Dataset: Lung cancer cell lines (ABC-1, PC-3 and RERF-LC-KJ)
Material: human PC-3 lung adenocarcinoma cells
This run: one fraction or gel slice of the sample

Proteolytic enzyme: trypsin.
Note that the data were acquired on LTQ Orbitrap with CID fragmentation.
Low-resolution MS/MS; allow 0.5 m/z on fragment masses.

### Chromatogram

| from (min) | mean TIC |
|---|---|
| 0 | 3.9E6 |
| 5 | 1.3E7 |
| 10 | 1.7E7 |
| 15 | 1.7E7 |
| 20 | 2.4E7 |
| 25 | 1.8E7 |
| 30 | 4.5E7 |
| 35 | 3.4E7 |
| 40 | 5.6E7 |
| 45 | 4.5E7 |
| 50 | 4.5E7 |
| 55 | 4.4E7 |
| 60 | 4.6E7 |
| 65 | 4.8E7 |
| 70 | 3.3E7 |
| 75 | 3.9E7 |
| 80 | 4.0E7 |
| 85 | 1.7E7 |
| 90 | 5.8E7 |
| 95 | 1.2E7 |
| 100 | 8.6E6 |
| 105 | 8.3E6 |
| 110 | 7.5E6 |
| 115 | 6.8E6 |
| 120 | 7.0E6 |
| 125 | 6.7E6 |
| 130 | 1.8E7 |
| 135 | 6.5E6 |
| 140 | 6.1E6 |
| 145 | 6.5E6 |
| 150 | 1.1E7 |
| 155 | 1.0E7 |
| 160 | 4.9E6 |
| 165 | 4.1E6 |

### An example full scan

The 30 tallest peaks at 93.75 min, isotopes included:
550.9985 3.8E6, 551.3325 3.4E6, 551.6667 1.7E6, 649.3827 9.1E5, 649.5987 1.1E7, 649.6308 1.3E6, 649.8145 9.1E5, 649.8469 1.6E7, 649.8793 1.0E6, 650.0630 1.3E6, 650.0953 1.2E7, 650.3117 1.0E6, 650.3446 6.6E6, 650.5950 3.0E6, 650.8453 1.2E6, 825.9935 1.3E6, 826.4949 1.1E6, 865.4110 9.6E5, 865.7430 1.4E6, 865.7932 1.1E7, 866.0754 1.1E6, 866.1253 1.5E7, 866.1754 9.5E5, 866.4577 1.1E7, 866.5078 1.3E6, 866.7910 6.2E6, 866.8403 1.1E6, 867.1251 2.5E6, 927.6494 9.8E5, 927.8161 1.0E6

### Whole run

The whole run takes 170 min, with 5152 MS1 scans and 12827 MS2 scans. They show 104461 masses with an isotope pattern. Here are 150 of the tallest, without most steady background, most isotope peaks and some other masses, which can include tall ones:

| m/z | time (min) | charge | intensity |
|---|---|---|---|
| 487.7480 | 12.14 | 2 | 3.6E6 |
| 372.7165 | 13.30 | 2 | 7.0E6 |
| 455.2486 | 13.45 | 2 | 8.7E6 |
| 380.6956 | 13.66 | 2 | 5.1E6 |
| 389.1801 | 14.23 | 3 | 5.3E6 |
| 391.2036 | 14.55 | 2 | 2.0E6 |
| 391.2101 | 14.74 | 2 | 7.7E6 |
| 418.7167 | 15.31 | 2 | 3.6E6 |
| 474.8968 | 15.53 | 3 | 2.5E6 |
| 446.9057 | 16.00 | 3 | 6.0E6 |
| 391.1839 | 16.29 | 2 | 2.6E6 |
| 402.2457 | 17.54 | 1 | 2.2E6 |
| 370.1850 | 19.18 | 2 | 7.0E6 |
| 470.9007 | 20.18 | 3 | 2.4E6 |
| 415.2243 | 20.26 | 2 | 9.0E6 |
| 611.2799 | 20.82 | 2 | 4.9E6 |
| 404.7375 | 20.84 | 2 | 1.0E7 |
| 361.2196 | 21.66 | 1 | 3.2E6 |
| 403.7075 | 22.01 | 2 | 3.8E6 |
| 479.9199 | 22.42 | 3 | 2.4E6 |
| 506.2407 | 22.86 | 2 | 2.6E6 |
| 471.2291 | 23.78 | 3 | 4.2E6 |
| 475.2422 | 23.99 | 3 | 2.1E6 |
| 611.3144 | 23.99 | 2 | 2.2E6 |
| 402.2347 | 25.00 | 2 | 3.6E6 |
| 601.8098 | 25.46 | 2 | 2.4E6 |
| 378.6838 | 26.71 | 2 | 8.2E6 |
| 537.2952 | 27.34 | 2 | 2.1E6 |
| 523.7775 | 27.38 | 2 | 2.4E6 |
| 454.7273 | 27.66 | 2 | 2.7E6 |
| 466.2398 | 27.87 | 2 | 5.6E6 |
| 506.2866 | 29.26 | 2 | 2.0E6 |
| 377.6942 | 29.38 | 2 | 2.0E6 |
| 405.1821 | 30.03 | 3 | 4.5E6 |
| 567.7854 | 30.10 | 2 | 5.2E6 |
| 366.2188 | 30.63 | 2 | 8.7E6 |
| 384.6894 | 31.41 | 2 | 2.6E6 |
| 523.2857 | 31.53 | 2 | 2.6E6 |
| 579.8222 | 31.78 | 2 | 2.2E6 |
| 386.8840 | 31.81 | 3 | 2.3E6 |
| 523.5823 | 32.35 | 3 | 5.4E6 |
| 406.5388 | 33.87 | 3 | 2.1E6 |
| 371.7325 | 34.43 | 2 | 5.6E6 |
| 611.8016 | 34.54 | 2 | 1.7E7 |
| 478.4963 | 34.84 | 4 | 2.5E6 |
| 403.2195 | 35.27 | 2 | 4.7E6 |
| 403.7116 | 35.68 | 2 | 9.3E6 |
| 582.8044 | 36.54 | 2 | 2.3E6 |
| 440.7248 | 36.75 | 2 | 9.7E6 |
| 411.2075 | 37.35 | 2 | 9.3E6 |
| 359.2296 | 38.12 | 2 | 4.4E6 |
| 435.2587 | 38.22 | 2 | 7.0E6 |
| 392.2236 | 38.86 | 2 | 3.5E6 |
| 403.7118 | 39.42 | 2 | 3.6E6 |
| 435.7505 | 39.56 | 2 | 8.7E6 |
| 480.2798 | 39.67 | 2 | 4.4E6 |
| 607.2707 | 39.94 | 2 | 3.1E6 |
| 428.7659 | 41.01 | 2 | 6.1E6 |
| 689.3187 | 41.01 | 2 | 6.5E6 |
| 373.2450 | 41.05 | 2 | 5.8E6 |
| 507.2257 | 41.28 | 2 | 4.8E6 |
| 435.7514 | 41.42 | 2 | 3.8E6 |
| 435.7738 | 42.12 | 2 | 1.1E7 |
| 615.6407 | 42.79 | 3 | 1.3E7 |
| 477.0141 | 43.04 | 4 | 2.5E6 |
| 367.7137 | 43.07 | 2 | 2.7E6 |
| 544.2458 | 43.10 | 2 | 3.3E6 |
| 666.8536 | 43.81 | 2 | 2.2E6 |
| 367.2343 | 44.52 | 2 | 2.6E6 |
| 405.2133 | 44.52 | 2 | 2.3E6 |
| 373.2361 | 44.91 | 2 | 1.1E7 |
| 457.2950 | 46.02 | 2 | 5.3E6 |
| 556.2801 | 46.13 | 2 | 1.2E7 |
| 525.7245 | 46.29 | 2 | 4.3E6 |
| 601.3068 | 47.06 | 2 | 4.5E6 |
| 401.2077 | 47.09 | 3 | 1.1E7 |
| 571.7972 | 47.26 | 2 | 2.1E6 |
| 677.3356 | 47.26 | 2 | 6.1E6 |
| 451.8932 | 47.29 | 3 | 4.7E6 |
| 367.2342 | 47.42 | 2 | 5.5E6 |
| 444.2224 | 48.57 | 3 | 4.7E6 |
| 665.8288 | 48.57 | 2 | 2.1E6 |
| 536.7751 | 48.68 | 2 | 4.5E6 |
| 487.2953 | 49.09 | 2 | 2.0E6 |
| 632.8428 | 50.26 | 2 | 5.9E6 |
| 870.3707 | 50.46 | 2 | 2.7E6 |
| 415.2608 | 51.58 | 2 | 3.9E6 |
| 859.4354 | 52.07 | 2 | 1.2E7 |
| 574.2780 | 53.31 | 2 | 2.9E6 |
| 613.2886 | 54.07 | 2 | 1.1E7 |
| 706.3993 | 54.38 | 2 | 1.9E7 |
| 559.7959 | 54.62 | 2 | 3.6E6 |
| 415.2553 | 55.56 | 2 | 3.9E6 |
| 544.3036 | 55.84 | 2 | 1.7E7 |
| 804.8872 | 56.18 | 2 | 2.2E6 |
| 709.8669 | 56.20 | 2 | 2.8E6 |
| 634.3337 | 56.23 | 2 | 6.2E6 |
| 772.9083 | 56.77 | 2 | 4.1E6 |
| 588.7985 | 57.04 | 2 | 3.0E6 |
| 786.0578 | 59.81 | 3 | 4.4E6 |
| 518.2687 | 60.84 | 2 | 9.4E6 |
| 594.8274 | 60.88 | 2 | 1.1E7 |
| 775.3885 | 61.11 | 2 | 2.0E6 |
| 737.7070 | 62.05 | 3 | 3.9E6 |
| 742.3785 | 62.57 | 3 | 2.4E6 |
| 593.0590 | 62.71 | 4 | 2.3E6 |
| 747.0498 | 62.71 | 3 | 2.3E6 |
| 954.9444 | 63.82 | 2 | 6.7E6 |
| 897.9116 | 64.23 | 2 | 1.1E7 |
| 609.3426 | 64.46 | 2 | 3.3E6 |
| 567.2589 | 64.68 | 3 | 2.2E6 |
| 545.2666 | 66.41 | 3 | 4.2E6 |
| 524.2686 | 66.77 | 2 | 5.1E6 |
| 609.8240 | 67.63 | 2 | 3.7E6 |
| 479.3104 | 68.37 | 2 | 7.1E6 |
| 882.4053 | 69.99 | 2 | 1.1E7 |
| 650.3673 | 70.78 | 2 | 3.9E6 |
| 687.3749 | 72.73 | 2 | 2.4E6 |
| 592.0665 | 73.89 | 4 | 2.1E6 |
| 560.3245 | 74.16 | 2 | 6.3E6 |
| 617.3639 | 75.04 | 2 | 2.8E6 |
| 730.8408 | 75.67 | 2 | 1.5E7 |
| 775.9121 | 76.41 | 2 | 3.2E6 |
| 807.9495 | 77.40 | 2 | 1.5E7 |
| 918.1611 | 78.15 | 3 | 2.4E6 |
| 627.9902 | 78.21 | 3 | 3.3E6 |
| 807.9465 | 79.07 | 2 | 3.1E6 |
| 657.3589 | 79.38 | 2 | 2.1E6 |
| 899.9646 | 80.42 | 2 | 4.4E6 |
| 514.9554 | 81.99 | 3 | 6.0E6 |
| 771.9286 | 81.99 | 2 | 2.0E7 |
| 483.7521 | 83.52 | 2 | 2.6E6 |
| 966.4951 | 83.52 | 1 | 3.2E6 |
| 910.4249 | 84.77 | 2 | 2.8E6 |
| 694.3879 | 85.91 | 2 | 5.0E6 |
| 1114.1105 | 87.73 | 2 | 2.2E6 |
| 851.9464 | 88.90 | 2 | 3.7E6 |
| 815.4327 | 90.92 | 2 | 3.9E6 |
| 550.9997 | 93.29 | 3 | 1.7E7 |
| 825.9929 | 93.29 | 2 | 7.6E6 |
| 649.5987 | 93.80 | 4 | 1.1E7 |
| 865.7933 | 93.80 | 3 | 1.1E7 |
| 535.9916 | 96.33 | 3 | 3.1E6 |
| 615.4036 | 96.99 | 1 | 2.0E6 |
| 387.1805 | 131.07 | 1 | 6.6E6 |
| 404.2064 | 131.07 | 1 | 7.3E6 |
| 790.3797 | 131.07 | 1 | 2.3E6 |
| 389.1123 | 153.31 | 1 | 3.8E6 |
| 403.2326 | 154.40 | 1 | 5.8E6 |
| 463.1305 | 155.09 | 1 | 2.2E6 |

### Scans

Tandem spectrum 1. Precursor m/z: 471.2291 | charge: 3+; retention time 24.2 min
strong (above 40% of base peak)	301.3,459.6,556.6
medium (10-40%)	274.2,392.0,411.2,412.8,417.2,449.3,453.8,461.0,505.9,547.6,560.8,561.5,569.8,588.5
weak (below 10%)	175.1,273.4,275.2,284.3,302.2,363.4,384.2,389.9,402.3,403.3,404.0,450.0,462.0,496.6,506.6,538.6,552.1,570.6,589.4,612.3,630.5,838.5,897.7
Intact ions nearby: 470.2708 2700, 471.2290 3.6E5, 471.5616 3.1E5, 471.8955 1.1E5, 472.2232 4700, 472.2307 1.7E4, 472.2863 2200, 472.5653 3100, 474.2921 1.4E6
Likeliest peptide: YHTIN(+0.98)GHNAEVR [good]
Fragment assignments: 175.1 = y1 | 274.2 = y2 | 588.5 = y5 | 363.4 = y6++ | 392.0 = y7++ | 897.7 = y8 | 449.3 = y8++ | 556.6 = y10++ | 417.2 = y11+++ | 301.3 = b2 | 402.3 = b3 | 630.5 = b5 | 412.8 = b7++ | 569.8 = b10++ | 547.6 = y10-H2O++ | 384.2 = b3-H2O | 612.3 = b5-H2O | 404.0 = b7-H2O++ | 461.0 = b8-H2O++ | 560.8 = b10-H2O++ | 273.4 = a2 | 589.4 = y5 M+1

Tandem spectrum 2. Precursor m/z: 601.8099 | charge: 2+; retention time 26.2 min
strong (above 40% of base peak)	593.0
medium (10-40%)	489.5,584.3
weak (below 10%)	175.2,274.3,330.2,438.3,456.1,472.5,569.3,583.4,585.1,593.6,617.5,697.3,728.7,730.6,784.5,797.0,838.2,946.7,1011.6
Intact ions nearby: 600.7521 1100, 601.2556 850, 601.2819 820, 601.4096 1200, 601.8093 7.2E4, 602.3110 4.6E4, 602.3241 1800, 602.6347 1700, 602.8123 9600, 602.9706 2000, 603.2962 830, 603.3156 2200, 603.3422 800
Likeliest peptide: QQSELQSQVR [firm]
Fragment assignments: 175.2 = y1 | 274.3 = y2 | 489.5 = y4 | 617.5 = y5 | 730.6 = y6 | 946.7 = y8 | 472.5 = y4-NH3 | 569.3 = b5-NH3 | 697.3 = b6-NH3 | 784.5 = b7-NH3 | 1011.6 = b9-NH3 | 593.0 = parent-H2O++

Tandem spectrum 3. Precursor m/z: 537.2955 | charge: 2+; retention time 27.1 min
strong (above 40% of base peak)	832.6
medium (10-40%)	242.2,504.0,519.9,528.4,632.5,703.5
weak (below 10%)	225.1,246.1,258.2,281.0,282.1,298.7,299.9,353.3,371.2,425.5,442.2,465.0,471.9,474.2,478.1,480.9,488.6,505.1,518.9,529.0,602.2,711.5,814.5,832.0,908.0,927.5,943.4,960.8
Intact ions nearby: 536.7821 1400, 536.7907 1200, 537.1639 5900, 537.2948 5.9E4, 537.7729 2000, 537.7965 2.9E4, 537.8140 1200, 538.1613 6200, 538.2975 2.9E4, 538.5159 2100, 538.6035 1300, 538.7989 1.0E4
Likeliest peptide: IQEAGTEVVK [firm]
Fragment assignments: 632.5 = y6 | 703.5 = y7 | 832.6 = y8 | 960.8 = y9 | 480.9 = y9++ | 242.2 = b2 | 371.2 = b3 | 442.2 = b4 | 927.5 = b9 | 814.5 = y8-H2O | 471.9 = y9-H2O++ | 225.1 = b2-NH3 | 528.4 = parent-H2O++

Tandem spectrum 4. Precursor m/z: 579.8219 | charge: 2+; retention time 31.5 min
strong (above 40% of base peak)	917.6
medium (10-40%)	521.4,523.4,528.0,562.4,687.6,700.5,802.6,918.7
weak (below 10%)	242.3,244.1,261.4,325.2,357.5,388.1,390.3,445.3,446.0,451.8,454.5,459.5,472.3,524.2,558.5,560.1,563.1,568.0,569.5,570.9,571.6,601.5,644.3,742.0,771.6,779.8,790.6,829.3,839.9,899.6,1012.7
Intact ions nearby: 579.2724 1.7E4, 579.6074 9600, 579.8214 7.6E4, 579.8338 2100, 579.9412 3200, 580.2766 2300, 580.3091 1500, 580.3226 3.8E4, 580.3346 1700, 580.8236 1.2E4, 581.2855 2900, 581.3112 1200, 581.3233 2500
Likeliest peptide: LKDDEVAQLK [firm]
Fragment assignments: 459.5 = y4 | 558.5 = y5 | 687.6 = y6 | 802.6 = y7 | 917.6 = y8 | 523.4 = y9++ | 242.3 = b2 | 357.5 = b3 | 472.3 = b4 | 601.5 = b5 | 700.5 = b6 | 771.6 = b7 | 899.6 = b8 | 1012.7 = b9 | 454.5 = b4-H2O | 570.9 = parent-H2O++ | 918.7 = y8 M+1

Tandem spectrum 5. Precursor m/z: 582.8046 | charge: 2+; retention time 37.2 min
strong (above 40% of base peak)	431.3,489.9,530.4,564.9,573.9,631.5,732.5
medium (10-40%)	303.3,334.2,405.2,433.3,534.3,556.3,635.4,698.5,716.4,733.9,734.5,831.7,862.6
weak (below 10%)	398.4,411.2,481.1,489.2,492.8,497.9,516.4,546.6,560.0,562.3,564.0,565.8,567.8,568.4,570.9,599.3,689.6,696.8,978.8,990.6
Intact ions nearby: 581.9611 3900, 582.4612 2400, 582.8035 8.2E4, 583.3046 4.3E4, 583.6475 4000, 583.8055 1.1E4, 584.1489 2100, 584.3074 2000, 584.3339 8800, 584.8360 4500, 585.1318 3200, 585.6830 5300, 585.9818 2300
Likeliest peptide: GEFVTTVQQR [firm]
Fragment assignments: 303.3 = y2 | 431.3 = y3 | 530.4 = y4 | 631.5 = y5 | 732.5 = y6 | 831.7 = y7 | 978.8 = y8 | 489.9 = y8++ | 334.2 = b3 | 433.3 = b4 | 534.3 = b5 | 635.4 = b6 | 734.5 = b7 | 862.6 = b8 | 990.6 = b9 | 481.1 = y8-H2O++ | 516.4 = b5-H2O | 716.4 = b7-H2O | 573.9 = parent-H2O++

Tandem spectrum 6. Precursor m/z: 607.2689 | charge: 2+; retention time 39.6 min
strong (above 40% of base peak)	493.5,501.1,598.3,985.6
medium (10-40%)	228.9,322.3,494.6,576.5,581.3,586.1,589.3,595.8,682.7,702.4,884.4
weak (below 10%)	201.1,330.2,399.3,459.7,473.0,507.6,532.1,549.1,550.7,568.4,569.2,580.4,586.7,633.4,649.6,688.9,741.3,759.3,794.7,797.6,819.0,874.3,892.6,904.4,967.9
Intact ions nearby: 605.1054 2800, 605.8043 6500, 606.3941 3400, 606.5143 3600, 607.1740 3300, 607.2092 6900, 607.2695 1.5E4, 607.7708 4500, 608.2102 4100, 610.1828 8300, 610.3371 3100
Likeliest peptide: DITSDTSGDFR [firm]
Fragment assignments: 322.3 = y2 | 581.3 = y5 | 884.4 = y8 | 985.6 = y9 | 493.5 = y9++ | 228.9 = b2 | 330.2 = b3 | 532.1 = b5 | 633.4 = b6 | 892.6 = b9 | 702.4 = b7-H2O | 759.3 = b8-H2O | 874.3 = b9-H2O | 201.1 = a2 | 598.3 = parent-H2O++

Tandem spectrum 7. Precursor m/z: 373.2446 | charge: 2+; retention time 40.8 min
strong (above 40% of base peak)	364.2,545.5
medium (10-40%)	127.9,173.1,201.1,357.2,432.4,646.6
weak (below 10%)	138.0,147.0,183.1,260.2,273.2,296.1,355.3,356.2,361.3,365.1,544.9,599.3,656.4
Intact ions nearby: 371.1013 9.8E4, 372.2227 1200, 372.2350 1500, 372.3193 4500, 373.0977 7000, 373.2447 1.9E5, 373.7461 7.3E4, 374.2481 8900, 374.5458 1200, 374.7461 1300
Likeliest peptide: VTLATLK [firm]
Fragment assignments: 260.2 = y2 | 361.3 = y3 | 432.4 = y4 | 545.5 = y5 | 646.6 = y6 | 201.1 = b2 | 599.3 = b6 | 183.1 = b2-H2O | 296.1 = b3-H2O | 173.1 = a2 | 357.2 = a4 | 364.2 = parent-H2O++

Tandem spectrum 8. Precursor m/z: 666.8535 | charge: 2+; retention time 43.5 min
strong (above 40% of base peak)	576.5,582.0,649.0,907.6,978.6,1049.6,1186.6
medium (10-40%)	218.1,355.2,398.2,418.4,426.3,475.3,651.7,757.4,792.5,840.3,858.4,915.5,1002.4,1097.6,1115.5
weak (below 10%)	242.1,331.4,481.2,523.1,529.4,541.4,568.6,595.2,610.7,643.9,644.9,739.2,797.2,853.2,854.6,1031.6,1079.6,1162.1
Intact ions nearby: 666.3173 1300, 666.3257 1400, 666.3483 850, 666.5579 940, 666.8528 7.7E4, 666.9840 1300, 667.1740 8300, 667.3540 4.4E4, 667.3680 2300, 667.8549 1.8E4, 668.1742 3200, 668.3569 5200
Likeliest peptide: GILAADESTGSIAK [firm]
Fragment assignments: 218.1 = y2 | 331.4 = y3 | 418.4 = y4 | 475.3 = y5 | 576.5 = y6 | 792.5 = y8 | 907.6 = y9 | 978.6 = y10 | 1049.6 = y11 | 582.0 = y12++ | 355.2 = b4 | 426.3 = b5 | 541.4 = b6 | 757.4 = b8 | 858.4 = b9 | 915.5 = b10 | 1002.4 = b11 | 1115.5 = b12 | 1186.6 = b13 | 1031.6 = y11-H2O | 739.2 = b8-H2O | 840.3 = b9-H2O | 1097.6 = b12-H2O | 398.2 = a5

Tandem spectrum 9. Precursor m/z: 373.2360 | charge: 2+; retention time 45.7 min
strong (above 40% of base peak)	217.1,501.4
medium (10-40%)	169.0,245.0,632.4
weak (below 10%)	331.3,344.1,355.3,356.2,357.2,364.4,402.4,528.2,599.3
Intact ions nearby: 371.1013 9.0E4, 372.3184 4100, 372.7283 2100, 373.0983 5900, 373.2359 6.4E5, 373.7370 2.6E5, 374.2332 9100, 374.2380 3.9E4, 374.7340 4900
Likeliest peptide: LMVALAK [firm]
Fragment assignments: 402.4 = y4 | 501.4 = y5 | 632.4 = y6 | 245.0 = b2 | 344.1 = b3 | 528.2 = b5 | 599.3 = b6 | 217.1 = a2

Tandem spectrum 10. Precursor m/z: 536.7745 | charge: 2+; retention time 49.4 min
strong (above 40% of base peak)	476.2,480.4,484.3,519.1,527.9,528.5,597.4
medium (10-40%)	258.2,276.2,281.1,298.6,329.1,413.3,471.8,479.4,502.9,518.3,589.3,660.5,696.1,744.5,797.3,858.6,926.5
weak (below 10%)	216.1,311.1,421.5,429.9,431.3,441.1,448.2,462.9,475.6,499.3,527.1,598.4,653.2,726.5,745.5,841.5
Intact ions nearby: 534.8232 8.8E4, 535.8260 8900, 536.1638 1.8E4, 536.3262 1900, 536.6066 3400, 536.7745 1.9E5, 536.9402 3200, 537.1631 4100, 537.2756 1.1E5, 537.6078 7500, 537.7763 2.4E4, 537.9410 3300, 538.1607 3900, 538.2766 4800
Likeliest peptide: (+42.01)-ATNFLAHEK [firm]
Fragment assignments: 276.2 = y2 | 413.3 = y3 | 484.3 = y4 | 597.4 = y5 | 744.5 = y6 | 858.6 = y7 | 429.9 = y7++ | 480.4 = y8++ | 329.1 = b3 | 476.2 = b4 | 589.3 = b5 | 660.5 = b6 | 926.5 = b8 | 258.2 = y2-H2O | 726.5 = y6-H2O | 841.5 = y7-NH3 | 311.1 = b3-H2O | 448.2 = a4 | 527.9 = parent-H2O++ | 598.4 = y5 M+1 | 745.5 = y6 M+1

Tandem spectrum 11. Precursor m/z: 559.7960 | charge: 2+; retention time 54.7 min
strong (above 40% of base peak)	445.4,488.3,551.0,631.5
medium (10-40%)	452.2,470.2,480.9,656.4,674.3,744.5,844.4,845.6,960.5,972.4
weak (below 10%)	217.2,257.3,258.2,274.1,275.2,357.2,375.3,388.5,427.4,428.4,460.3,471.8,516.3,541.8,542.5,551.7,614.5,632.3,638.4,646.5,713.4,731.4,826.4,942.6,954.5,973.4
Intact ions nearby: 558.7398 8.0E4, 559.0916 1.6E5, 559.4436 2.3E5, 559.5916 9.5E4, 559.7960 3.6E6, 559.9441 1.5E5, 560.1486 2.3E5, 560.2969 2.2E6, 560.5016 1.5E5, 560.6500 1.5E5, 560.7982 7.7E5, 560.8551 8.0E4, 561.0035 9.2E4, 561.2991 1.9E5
Likeliest peptide: SADTLWGIQK [firm]
Fragment assignments: 275.2 = y2 | 388.5 = y3 | 445.4 = y4 | 631.5 = y5 | 744.5 = y6 | 845.6 = y7 | 960.5 = y8 | 480.9 = y8++ | 274.1 = b3 | 375.3 = b4 | 488.3 = b5 | 674.3 = b6 | 731.4 = b7 | 844.4 = b8 | 972.4 = b9 | 258.2 = y2-NH3 | 942.6 = y8-H2O | 471.8 = y8-H2O++ | 357.2 = b4-H2O | 470.2 = b5-H2O | 656.4 = b6-H2O | 713.4 = b7-H2O | 826.4 = b8-H2O | 954.5 = b9-H2O | 460.3 = a5 | 551.0 = parent-H2O++ | 632.3 = y5 M+1 | 973.4 = b9 M+1

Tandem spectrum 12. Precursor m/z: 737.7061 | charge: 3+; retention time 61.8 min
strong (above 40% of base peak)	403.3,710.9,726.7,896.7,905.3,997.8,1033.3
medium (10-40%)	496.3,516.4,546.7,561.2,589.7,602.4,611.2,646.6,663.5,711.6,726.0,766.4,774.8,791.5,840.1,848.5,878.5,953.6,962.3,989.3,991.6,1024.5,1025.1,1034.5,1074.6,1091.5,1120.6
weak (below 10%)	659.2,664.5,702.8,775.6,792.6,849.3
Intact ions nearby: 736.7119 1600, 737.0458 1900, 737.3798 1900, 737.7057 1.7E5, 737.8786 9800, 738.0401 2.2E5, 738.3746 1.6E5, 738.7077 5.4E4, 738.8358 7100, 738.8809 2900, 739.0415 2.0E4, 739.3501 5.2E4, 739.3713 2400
Likeliest peptide: LGEHNIDVLEGNEQFINAAK [firm]
Fragment assignments: 403.3 = y4 | 516.4 = y5 | 663.5 = y6 | 791.5 = y7 | 1091.5 = y10 | 546.7 = y10++ | 611.2 = y11++ | 878.5 = b8 | 991.6 = b9 | 496.3 = b9++ | 1120.6 = b10 | 561.2 = b10++ | 589.7 = b11++ | 646.6 = b12++ | 710.9 = b13++ | 848.5 = b15++ | 905.3 = b16++ | 962.3 = b17++ | 997.8 = b18++ | 1033.3 = b19++ | 1074.6 = y10-NH3 | 774.8 = y14++ or b14++ | 792.6 = y7 M+1

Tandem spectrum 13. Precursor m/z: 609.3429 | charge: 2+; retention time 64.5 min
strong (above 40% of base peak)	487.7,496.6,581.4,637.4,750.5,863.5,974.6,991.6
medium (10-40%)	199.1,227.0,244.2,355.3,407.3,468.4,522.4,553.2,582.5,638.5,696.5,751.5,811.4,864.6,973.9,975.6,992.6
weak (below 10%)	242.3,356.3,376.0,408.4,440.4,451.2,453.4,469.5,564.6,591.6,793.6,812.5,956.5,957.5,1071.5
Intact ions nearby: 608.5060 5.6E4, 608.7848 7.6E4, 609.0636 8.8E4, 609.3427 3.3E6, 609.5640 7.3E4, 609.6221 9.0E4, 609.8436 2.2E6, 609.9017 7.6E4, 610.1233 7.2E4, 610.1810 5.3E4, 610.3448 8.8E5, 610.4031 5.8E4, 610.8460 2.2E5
Likeliest peptide: IIQLLDDYPK [firm]
Fragment assignments: 244.2 = y2 | 407.3 = y3 | 522.4 = y4 | 637.4 = y5 | 750.5 = y6 | 376.0 = y6++ | 863.5 = y7 | 991.6 = y8 | 496.6 = y8++ | 553.2 = y9++ | 227.0 = b2 | 355.3 = b3 | 468.4 = b4 | 581.4 = b5 | 696.5 = b6 | 811.4 = b7 | 974.6 = b8 | 1071.5 = b9 | 451.2 = b4-NH3 | 564.6 = b5-NH3 | 793.6 = b7-H2O | 956.5 = b8-H2O | 199.1 = a2 | 440.4 = a4 | 356.3 = b3 M+1 | 408.4 = y3 M+1 | 469.5 = b4 M+1 | 582.5 = b5 M+1 | 638.5 = y5 M+1 | 751.5 = y6 M+1 | 812.5 = b7 M+1 | 864.6 = y7 M+1 | 975.6 = b8 M+1 | 992.6 = y8 M+1

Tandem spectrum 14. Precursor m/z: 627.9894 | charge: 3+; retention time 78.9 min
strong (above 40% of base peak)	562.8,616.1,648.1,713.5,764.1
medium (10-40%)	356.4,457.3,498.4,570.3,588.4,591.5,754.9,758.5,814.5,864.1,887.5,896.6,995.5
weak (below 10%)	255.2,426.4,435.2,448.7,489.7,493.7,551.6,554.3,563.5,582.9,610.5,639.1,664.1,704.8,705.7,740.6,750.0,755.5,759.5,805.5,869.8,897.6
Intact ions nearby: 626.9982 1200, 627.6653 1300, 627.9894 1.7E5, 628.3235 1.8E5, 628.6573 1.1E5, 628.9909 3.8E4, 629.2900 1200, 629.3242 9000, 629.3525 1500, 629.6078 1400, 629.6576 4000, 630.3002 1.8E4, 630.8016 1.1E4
Likeliest peptide: VIHDNFGIVEGLMTTVH [firm]
Fragment assignments: 255.2 = y2 | 356.4 = y3 | 457.3 = y4 | 588.4 = y5 | 758.5 = y7 | 887.5 = y8 | 493.7 = y9++ | 896.6 = b8 | 448.7 = b8++ | 995.5 = b9 | 498.4 = b9++ | 562.8 = b10++ | 591.5 = b11++ | 648.1 = b12++ | 713.5 = b13++ | 764.1 = b14++ | 814.5 = b15++ | 864.1 = b16++ | 639.1 = b12-H2O++ | 754.9 = b14-H2O++ | 805.5 = b15-H2O++ | 704.8 = b13-H2O++ or b13-NH3++ | 759.5 = y7 M+1 | 897.6 = b8 M+1

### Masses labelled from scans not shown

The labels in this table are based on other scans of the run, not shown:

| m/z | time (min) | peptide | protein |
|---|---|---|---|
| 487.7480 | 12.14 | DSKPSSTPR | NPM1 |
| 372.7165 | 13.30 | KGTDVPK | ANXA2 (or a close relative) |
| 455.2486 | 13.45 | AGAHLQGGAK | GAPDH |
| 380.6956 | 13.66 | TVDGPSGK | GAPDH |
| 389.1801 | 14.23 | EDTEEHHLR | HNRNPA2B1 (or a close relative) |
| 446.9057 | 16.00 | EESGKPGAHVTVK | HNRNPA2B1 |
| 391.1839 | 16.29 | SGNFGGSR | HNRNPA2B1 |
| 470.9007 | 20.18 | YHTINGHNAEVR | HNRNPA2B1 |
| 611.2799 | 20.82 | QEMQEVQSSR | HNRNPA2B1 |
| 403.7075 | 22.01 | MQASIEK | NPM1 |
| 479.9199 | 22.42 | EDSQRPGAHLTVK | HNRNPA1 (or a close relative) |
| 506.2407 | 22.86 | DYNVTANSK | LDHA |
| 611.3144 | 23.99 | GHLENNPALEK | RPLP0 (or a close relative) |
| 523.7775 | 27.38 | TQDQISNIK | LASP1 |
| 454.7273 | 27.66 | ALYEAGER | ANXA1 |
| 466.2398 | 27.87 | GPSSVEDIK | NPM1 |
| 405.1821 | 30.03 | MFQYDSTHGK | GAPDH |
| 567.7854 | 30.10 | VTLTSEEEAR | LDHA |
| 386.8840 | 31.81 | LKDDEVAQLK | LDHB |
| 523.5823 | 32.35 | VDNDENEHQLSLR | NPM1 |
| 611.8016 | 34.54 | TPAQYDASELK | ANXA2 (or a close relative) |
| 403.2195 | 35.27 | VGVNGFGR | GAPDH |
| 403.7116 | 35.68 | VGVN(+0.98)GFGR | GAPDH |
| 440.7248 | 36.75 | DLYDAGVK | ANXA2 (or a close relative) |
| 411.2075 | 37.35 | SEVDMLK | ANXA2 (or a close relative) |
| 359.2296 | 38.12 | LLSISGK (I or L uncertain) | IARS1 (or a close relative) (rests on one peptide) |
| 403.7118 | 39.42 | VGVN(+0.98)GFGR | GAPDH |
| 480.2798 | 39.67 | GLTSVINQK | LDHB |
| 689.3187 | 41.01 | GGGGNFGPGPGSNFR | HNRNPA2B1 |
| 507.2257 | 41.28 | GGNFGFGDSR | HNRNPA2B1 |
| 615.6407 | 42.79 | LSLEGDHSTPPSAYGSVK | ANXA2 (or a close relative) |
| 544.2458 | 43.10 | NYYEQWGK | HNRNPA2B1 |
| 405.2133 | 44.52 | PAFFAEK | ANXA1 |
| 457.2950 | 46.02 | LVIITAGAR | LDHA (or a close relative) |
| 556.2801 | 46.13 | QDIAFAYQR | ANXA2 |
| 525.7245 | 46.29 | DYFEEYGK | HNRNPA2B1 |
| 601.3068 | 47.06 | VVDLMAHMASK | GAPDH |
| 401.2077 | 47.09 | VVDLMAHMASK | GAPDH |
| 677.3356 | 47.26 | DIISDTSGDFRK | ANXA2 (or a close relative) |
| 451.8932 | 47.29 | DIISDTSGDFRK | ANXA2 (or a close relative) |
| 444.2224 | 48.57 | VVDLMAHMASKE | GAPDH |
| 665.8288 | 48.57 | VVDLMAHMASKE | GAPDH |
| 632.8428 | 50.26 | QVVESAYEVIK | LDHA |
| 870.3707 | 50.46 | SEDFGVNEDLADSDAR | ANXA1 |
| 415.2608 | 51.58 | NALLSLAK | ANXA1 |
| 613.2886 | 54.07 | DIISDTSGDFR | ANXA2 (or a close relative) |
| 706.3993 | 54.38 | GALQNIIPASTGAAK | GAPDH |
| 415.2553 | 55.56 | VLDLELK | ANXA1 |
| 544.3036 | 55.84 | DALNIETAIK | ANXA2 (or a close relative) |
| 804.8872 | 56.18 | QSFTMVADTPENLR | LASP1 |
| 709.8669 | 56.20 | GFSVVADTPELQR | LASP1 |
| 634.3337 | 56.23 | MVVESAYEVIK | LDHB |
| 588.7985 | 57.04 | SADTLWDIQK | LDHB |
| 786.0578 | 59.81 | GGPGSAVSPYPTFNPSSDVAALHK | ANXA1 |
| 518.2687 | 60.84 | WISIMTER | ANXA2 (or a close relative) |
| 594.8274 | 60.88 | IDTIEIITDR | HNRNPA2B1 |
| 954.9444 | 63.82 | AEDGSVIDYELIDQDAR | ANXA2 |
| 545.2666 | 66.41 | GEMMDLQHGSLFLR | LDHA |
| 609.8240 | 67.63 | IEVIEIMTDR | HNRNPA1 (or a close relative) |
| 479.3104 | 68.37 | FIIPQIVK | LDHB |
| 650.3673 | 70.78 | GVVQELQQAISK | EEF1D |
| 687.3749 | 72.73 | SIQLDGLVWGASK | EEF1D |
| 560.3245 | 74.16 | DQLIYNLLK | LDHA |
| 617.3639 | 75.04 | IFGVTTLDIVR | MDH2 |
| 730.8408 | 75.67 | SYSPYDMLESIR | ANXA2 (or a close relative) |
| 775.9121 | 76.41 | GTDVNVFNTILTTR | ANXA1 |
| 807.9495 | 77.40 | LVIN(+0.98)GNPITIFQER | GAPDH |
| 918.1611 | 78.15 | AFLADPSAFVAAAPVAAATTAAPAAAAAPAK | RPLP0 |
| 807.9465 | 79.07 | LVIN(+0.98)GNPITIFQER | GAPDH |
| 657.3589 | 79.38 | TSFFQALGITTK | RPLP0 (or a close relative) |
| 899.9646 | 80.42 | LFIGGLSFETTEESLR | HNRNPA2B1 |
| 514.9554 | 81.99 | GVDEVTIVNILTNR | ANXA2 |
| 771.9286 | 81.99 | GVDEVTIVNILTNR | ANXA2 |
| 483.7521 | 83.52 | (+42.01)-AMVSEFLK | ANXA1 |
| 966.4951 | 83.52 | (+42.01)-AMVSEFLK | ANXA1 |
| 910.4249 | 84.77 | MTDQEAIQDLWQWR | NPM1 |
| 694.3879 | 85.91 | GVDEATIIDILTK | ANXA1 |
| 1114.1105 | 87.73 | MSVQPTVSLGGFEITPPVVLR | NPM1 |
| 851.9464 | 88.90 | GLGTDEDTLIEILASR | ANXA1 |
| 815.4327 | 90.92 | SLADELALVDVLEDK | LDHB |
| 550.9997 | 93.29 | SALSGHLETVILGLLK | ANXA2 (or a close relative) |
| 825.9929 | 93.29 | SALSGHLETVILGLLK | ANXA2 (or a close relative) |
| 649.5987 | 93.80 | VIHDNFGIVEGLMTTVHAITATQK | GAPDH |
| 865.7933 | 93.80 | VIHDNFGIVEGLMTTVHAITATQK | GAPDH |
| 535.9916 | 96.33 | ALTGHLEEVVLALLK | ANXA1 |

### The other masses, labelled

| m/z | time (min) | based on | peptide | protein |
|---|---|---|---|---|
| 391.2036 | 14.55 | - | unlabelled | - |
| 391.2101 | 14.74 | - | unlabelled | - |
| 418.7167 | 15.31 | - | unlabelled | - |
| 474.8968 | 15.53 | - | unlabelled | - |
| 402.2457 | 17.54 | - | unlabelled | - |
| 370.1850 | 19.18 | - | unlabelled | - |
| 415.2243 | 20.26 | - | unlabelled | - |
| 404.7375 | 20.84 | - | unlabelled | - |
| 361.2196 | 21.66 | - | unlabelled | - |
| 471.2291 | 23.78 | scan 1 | YHTIN(+0.98)GHNAEVR | HNRNPA2B1 |
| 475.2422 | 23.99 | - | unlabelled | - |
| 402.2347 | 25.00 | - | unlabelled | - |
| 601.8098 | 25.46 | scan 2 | QQSELQSQVR | LASP1 |
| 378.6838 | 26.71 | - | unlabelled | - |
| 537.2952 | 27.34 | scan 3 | IQEAGTEVVK | MDH2 |
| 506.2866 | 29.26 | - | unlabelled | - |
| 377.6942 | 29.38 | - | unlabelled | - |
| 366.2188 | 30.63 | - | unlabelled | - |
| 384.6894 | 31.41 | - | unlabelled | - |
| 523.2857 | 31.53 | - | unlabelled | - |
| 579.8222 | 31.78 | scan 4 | LKDDEVAQLK | LDHB |
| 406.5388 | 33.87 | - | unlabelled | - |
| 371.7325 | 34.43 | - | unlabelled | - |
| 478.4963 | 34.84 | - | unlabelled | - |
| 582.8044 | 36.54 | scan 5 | GEFVTTVQQR | MDH1 |
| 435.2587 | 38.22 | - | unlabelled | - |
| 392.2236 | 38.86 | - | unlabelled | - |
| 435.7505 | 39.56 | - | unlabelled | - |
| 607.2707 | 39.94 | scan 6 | DITSDTSGDFR | ANXA1 |
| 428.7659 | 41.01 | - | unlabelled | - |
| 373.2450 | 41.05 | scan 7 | VTLATLK | NPM1 |
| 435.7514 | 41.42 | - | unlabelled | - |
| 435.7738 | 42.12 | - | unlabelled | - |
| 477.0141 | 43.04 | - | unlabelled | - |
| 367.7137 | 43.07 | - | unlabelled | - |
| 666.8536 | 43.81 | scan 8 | GILAADESTGSIAK | ALDOA |
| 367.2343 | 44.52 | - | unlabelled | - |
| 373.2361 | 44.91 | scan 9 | LMVALAK | ANXA2 (or a close relative) |
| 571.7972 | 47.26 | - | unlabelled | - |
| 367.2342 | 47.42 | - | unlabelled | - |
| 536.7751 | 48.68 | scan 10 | (+42.01)-ATNFLAHEK | EEF1D |
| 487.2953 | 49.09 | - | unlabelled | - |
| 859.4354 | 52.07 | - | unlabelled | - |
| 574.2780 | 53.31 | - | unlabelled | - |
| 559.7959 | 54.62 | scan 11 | SADTLWGIQK | LDHA |
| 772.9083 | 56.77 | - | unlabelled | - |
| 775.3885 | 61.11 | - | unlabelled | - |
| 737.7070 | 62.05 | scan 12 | LGEHNIDVLEGNEQFINAAK | Trypsin (P00761) of Sus scrofa, a contaminant |
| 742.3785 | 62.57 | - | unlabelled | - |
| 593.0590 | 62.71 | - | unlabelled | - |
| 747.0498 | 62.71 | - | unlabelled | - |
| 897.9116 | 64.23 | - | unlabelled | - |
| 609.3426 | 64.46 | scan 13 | IIQLLDDYPK | RPLP0 (or a close relative) |
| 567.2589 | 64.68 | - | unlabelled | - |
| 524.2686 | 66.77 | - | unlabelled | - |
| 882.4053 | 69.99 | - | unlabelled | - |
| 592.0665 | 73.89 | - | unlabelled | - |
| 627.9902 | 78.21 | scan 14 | VIHDNFGIVEGLMTTVH | GAPDH |
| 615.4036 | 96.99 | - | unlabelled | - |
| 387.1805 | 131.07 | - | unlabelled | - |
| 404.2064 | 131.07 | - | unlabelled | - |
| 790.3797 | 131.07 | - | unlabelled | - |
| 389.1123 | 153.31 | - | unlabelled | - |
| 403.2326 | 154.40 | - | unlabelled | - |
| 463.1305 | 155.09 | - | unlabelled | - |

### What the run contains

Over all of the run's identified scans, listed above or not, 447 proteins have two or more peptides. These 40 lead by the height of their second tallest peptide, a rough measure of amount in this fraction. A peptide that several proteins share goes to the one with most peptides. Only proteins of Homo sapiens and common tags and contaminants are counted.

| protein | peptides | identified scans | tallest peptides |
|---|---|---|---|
| Annexin A2 (ANXA2, P07355) | 44 | 200 | 2.0E7 1.7E7 1.7E7 |
| Glyceraldehyde-3-phosphate dehydrogenase (GAPDH, P04406) | 40 | 232 | 1.9E7 1.5E7 1.4E7 |
| Heterogeneous nuclear ribonucleoproteins A2/B1 (HNRNPA2B1, P22626) | 31 | 109 | 1.1E7 7.1E6 6.5E6 |
| L-lactate dehydrogenase A chain (LDHA, P00338) | 26 | 74 | 8.0E6 6.3E6 5.9E6 |
| L-lactate dehydrogenase B chain (LDHB, P07195) | 21 | 50 | 7.1E6 6.2E6 4.4E6 |
| Nucleophosmin (NPM1, P06748) | 14 | 44 | 5.8E6 5.6E6 5.4E6 |
| Annexin A1 (ANXA1, P04083) | 22 | 48 | 5.0E6 4.5E6 4.4E6 |
| Elongation factor 1-delta (EEF1D, P29692) | 24 | 42 | 4.5E6 3.9E6 3.3E6 |
| Trypsin (P00761, Sus scrofa), a common contaminant | 6 | 18 | 1.1E7 3.9E6 9.4E5 |
| Heterogeneous nuclear ribonucleoprotein A1 (HNRNPA1, P09651) | 14 | 30 | 3.7E6 2.4E6 1.8E6 |
| LIM and SH3 domain protein 1 (LASP1, Q14847) | 17 | 29 | 2.8E6 2.4E6 2.4E6 |
| Large ribosomal subunit protein uL10 (RPLP0, P05388) | 12 | 23 | 3.3E6 2.4E6 2.2E6 |
| Malate dehydrogenase, cytoplasmic (MDH1, P40925) | 16 | 27 | 2.6E6 2.3E6 2.0E6 |
| Malate dehydrogenase, mitochondrial (MDH2, P40926) | 20 | 37 | 2.8E6 2.1E6 1.7E6 |
| Nascent polypeptide-associated complex subunit alpha (NACA, Q13765) | 4 | 7 | 2.0E6 2.0E6 9.1E5 |
| Fructose-bisphosphate aldolase A (ALDOA, P04075) | 20 | 33 | 2.2E6 1.9E6 1.6E6 |
| Elongation factor 1-alpha 1 (EEF1A1, P68104) (or a close relative) | 12 | 25 | 1.4E6 1.3E6 1.2E6 |
| 14-3-3 protein zeta/delta (YWHAZ, P63104) | 11 | 14 | 1.1E6 1.1E6 2.5E5 |
| Non-selective voltage-gated ion channel VDAC2 (VDAC2, P45880) | 11 | 15 | 1.0E6 9.3E5 7.6E5 |
| Hepatoma-derived growth factor (HDGF, P51858) | 19 | 22 | 1.1E6 9.2E5 8.1E5 |
| Prohibitin-2 (PHB2, Q99623) | 14 | 18 | 1.2E6 9.1E5 8.4E5 |
| Serine/arginine-rich splicing factor 1 (SRSF1, Q07955) | 13 | 29 | 1.2E6 9.0E5 7.5E5 |
| Large ribosomal subunit protein eL6 (RPL6, Q02878) | 15 | 23 | 8.8E5 8.8E5 8.1E5 |
| Heterogeneous nuclear ribonucleoprotein D-like (HNRNPDL, O14979) | 10 | 16 | 8.9E5 7.9E5 7.5E5 |
| Large ribosomal subunit protein uL18 (RPL5, P46777) | 10 | 17 | 9.7E5 7.5E5 4.9E5 |
| rRNA 2'-O-methyltransferase fibrillarin (FBL, P22087) | 14 | 22 | 8.0E5 7.4E5 6.9E5 |
| DNA repair nuclease/redox regulator APEX1 (APEX1, P27695) | 14 | 16 | 6.4E5 6.2E5 5.7E5 |
| Heterogeneous nuclear ribonucleoprotein H3 (HNRNPH3, P31942) | 13 | 24 | 6.6E5 5.9E5 4.5E5 |
| Leucine-rich repeat-containing protein 59 (LRRC59, Q96AG4) | 10 | 14 | 6.3E5 5.8E5 4.0E5 |
| Translocon-associated protein subunit alpha (SSR1, P43307) | 7 | 10 | 9.2E5 5.6E5 1.9E5 |
| Transaldolase (TALDO1, P37837) | 13 | 18 | 1.5E6 5.3E5 5.3E5 |
| Small ribosomal subunit protein uS3 (RPS3, P23396) | 16 | 21 | 6.7E5 5.2E5 5.2E5 |
| Non-selective voltage-gated ion channel VDAC1 (VDAC1, P21796) | 16 | 20 | 8.2E5 5.2E5 4.7E5 |
| PDZ and LIM domain protein 1 (PDLIM1, O00151) | 13 | 18 | 6.0E5 5.2E5 5.0E5 |
| Aminoacyl tRNA synthase complex-interacting multifunctional protein 1 (AIMP1, Q12904) | 11 | 14 | 8.7E5 5.2E5 3.9E5 |
| Small ribosomal subunit protein uS5 (RPS2, P15880) | 8 | 10 | 5.0E5 5.0E5 4.7E5 |
| Serine/threonine-protein phosphatase PP1-alpha catalytic subunit (PPP1CA, P62136) | 11 | 14 | 5.3E5 4.9E5 4.6E5 |
| Small ribosomal subunit protein RACK1 (RACK1, P63244) | 13 | 16 | 5.7E5 4.8E5 4.5E5 |
| Proliferating cell nuclear antigen (PCNA, P12004) | 11 | 16 | 5.3E5 4.7E5 4.6E5 |
| Vesicular integral-membrane protein VIP36 (LMAN2, Q12907) | 11 | 12 | 4.9E5 4.7E5 4.5E5 |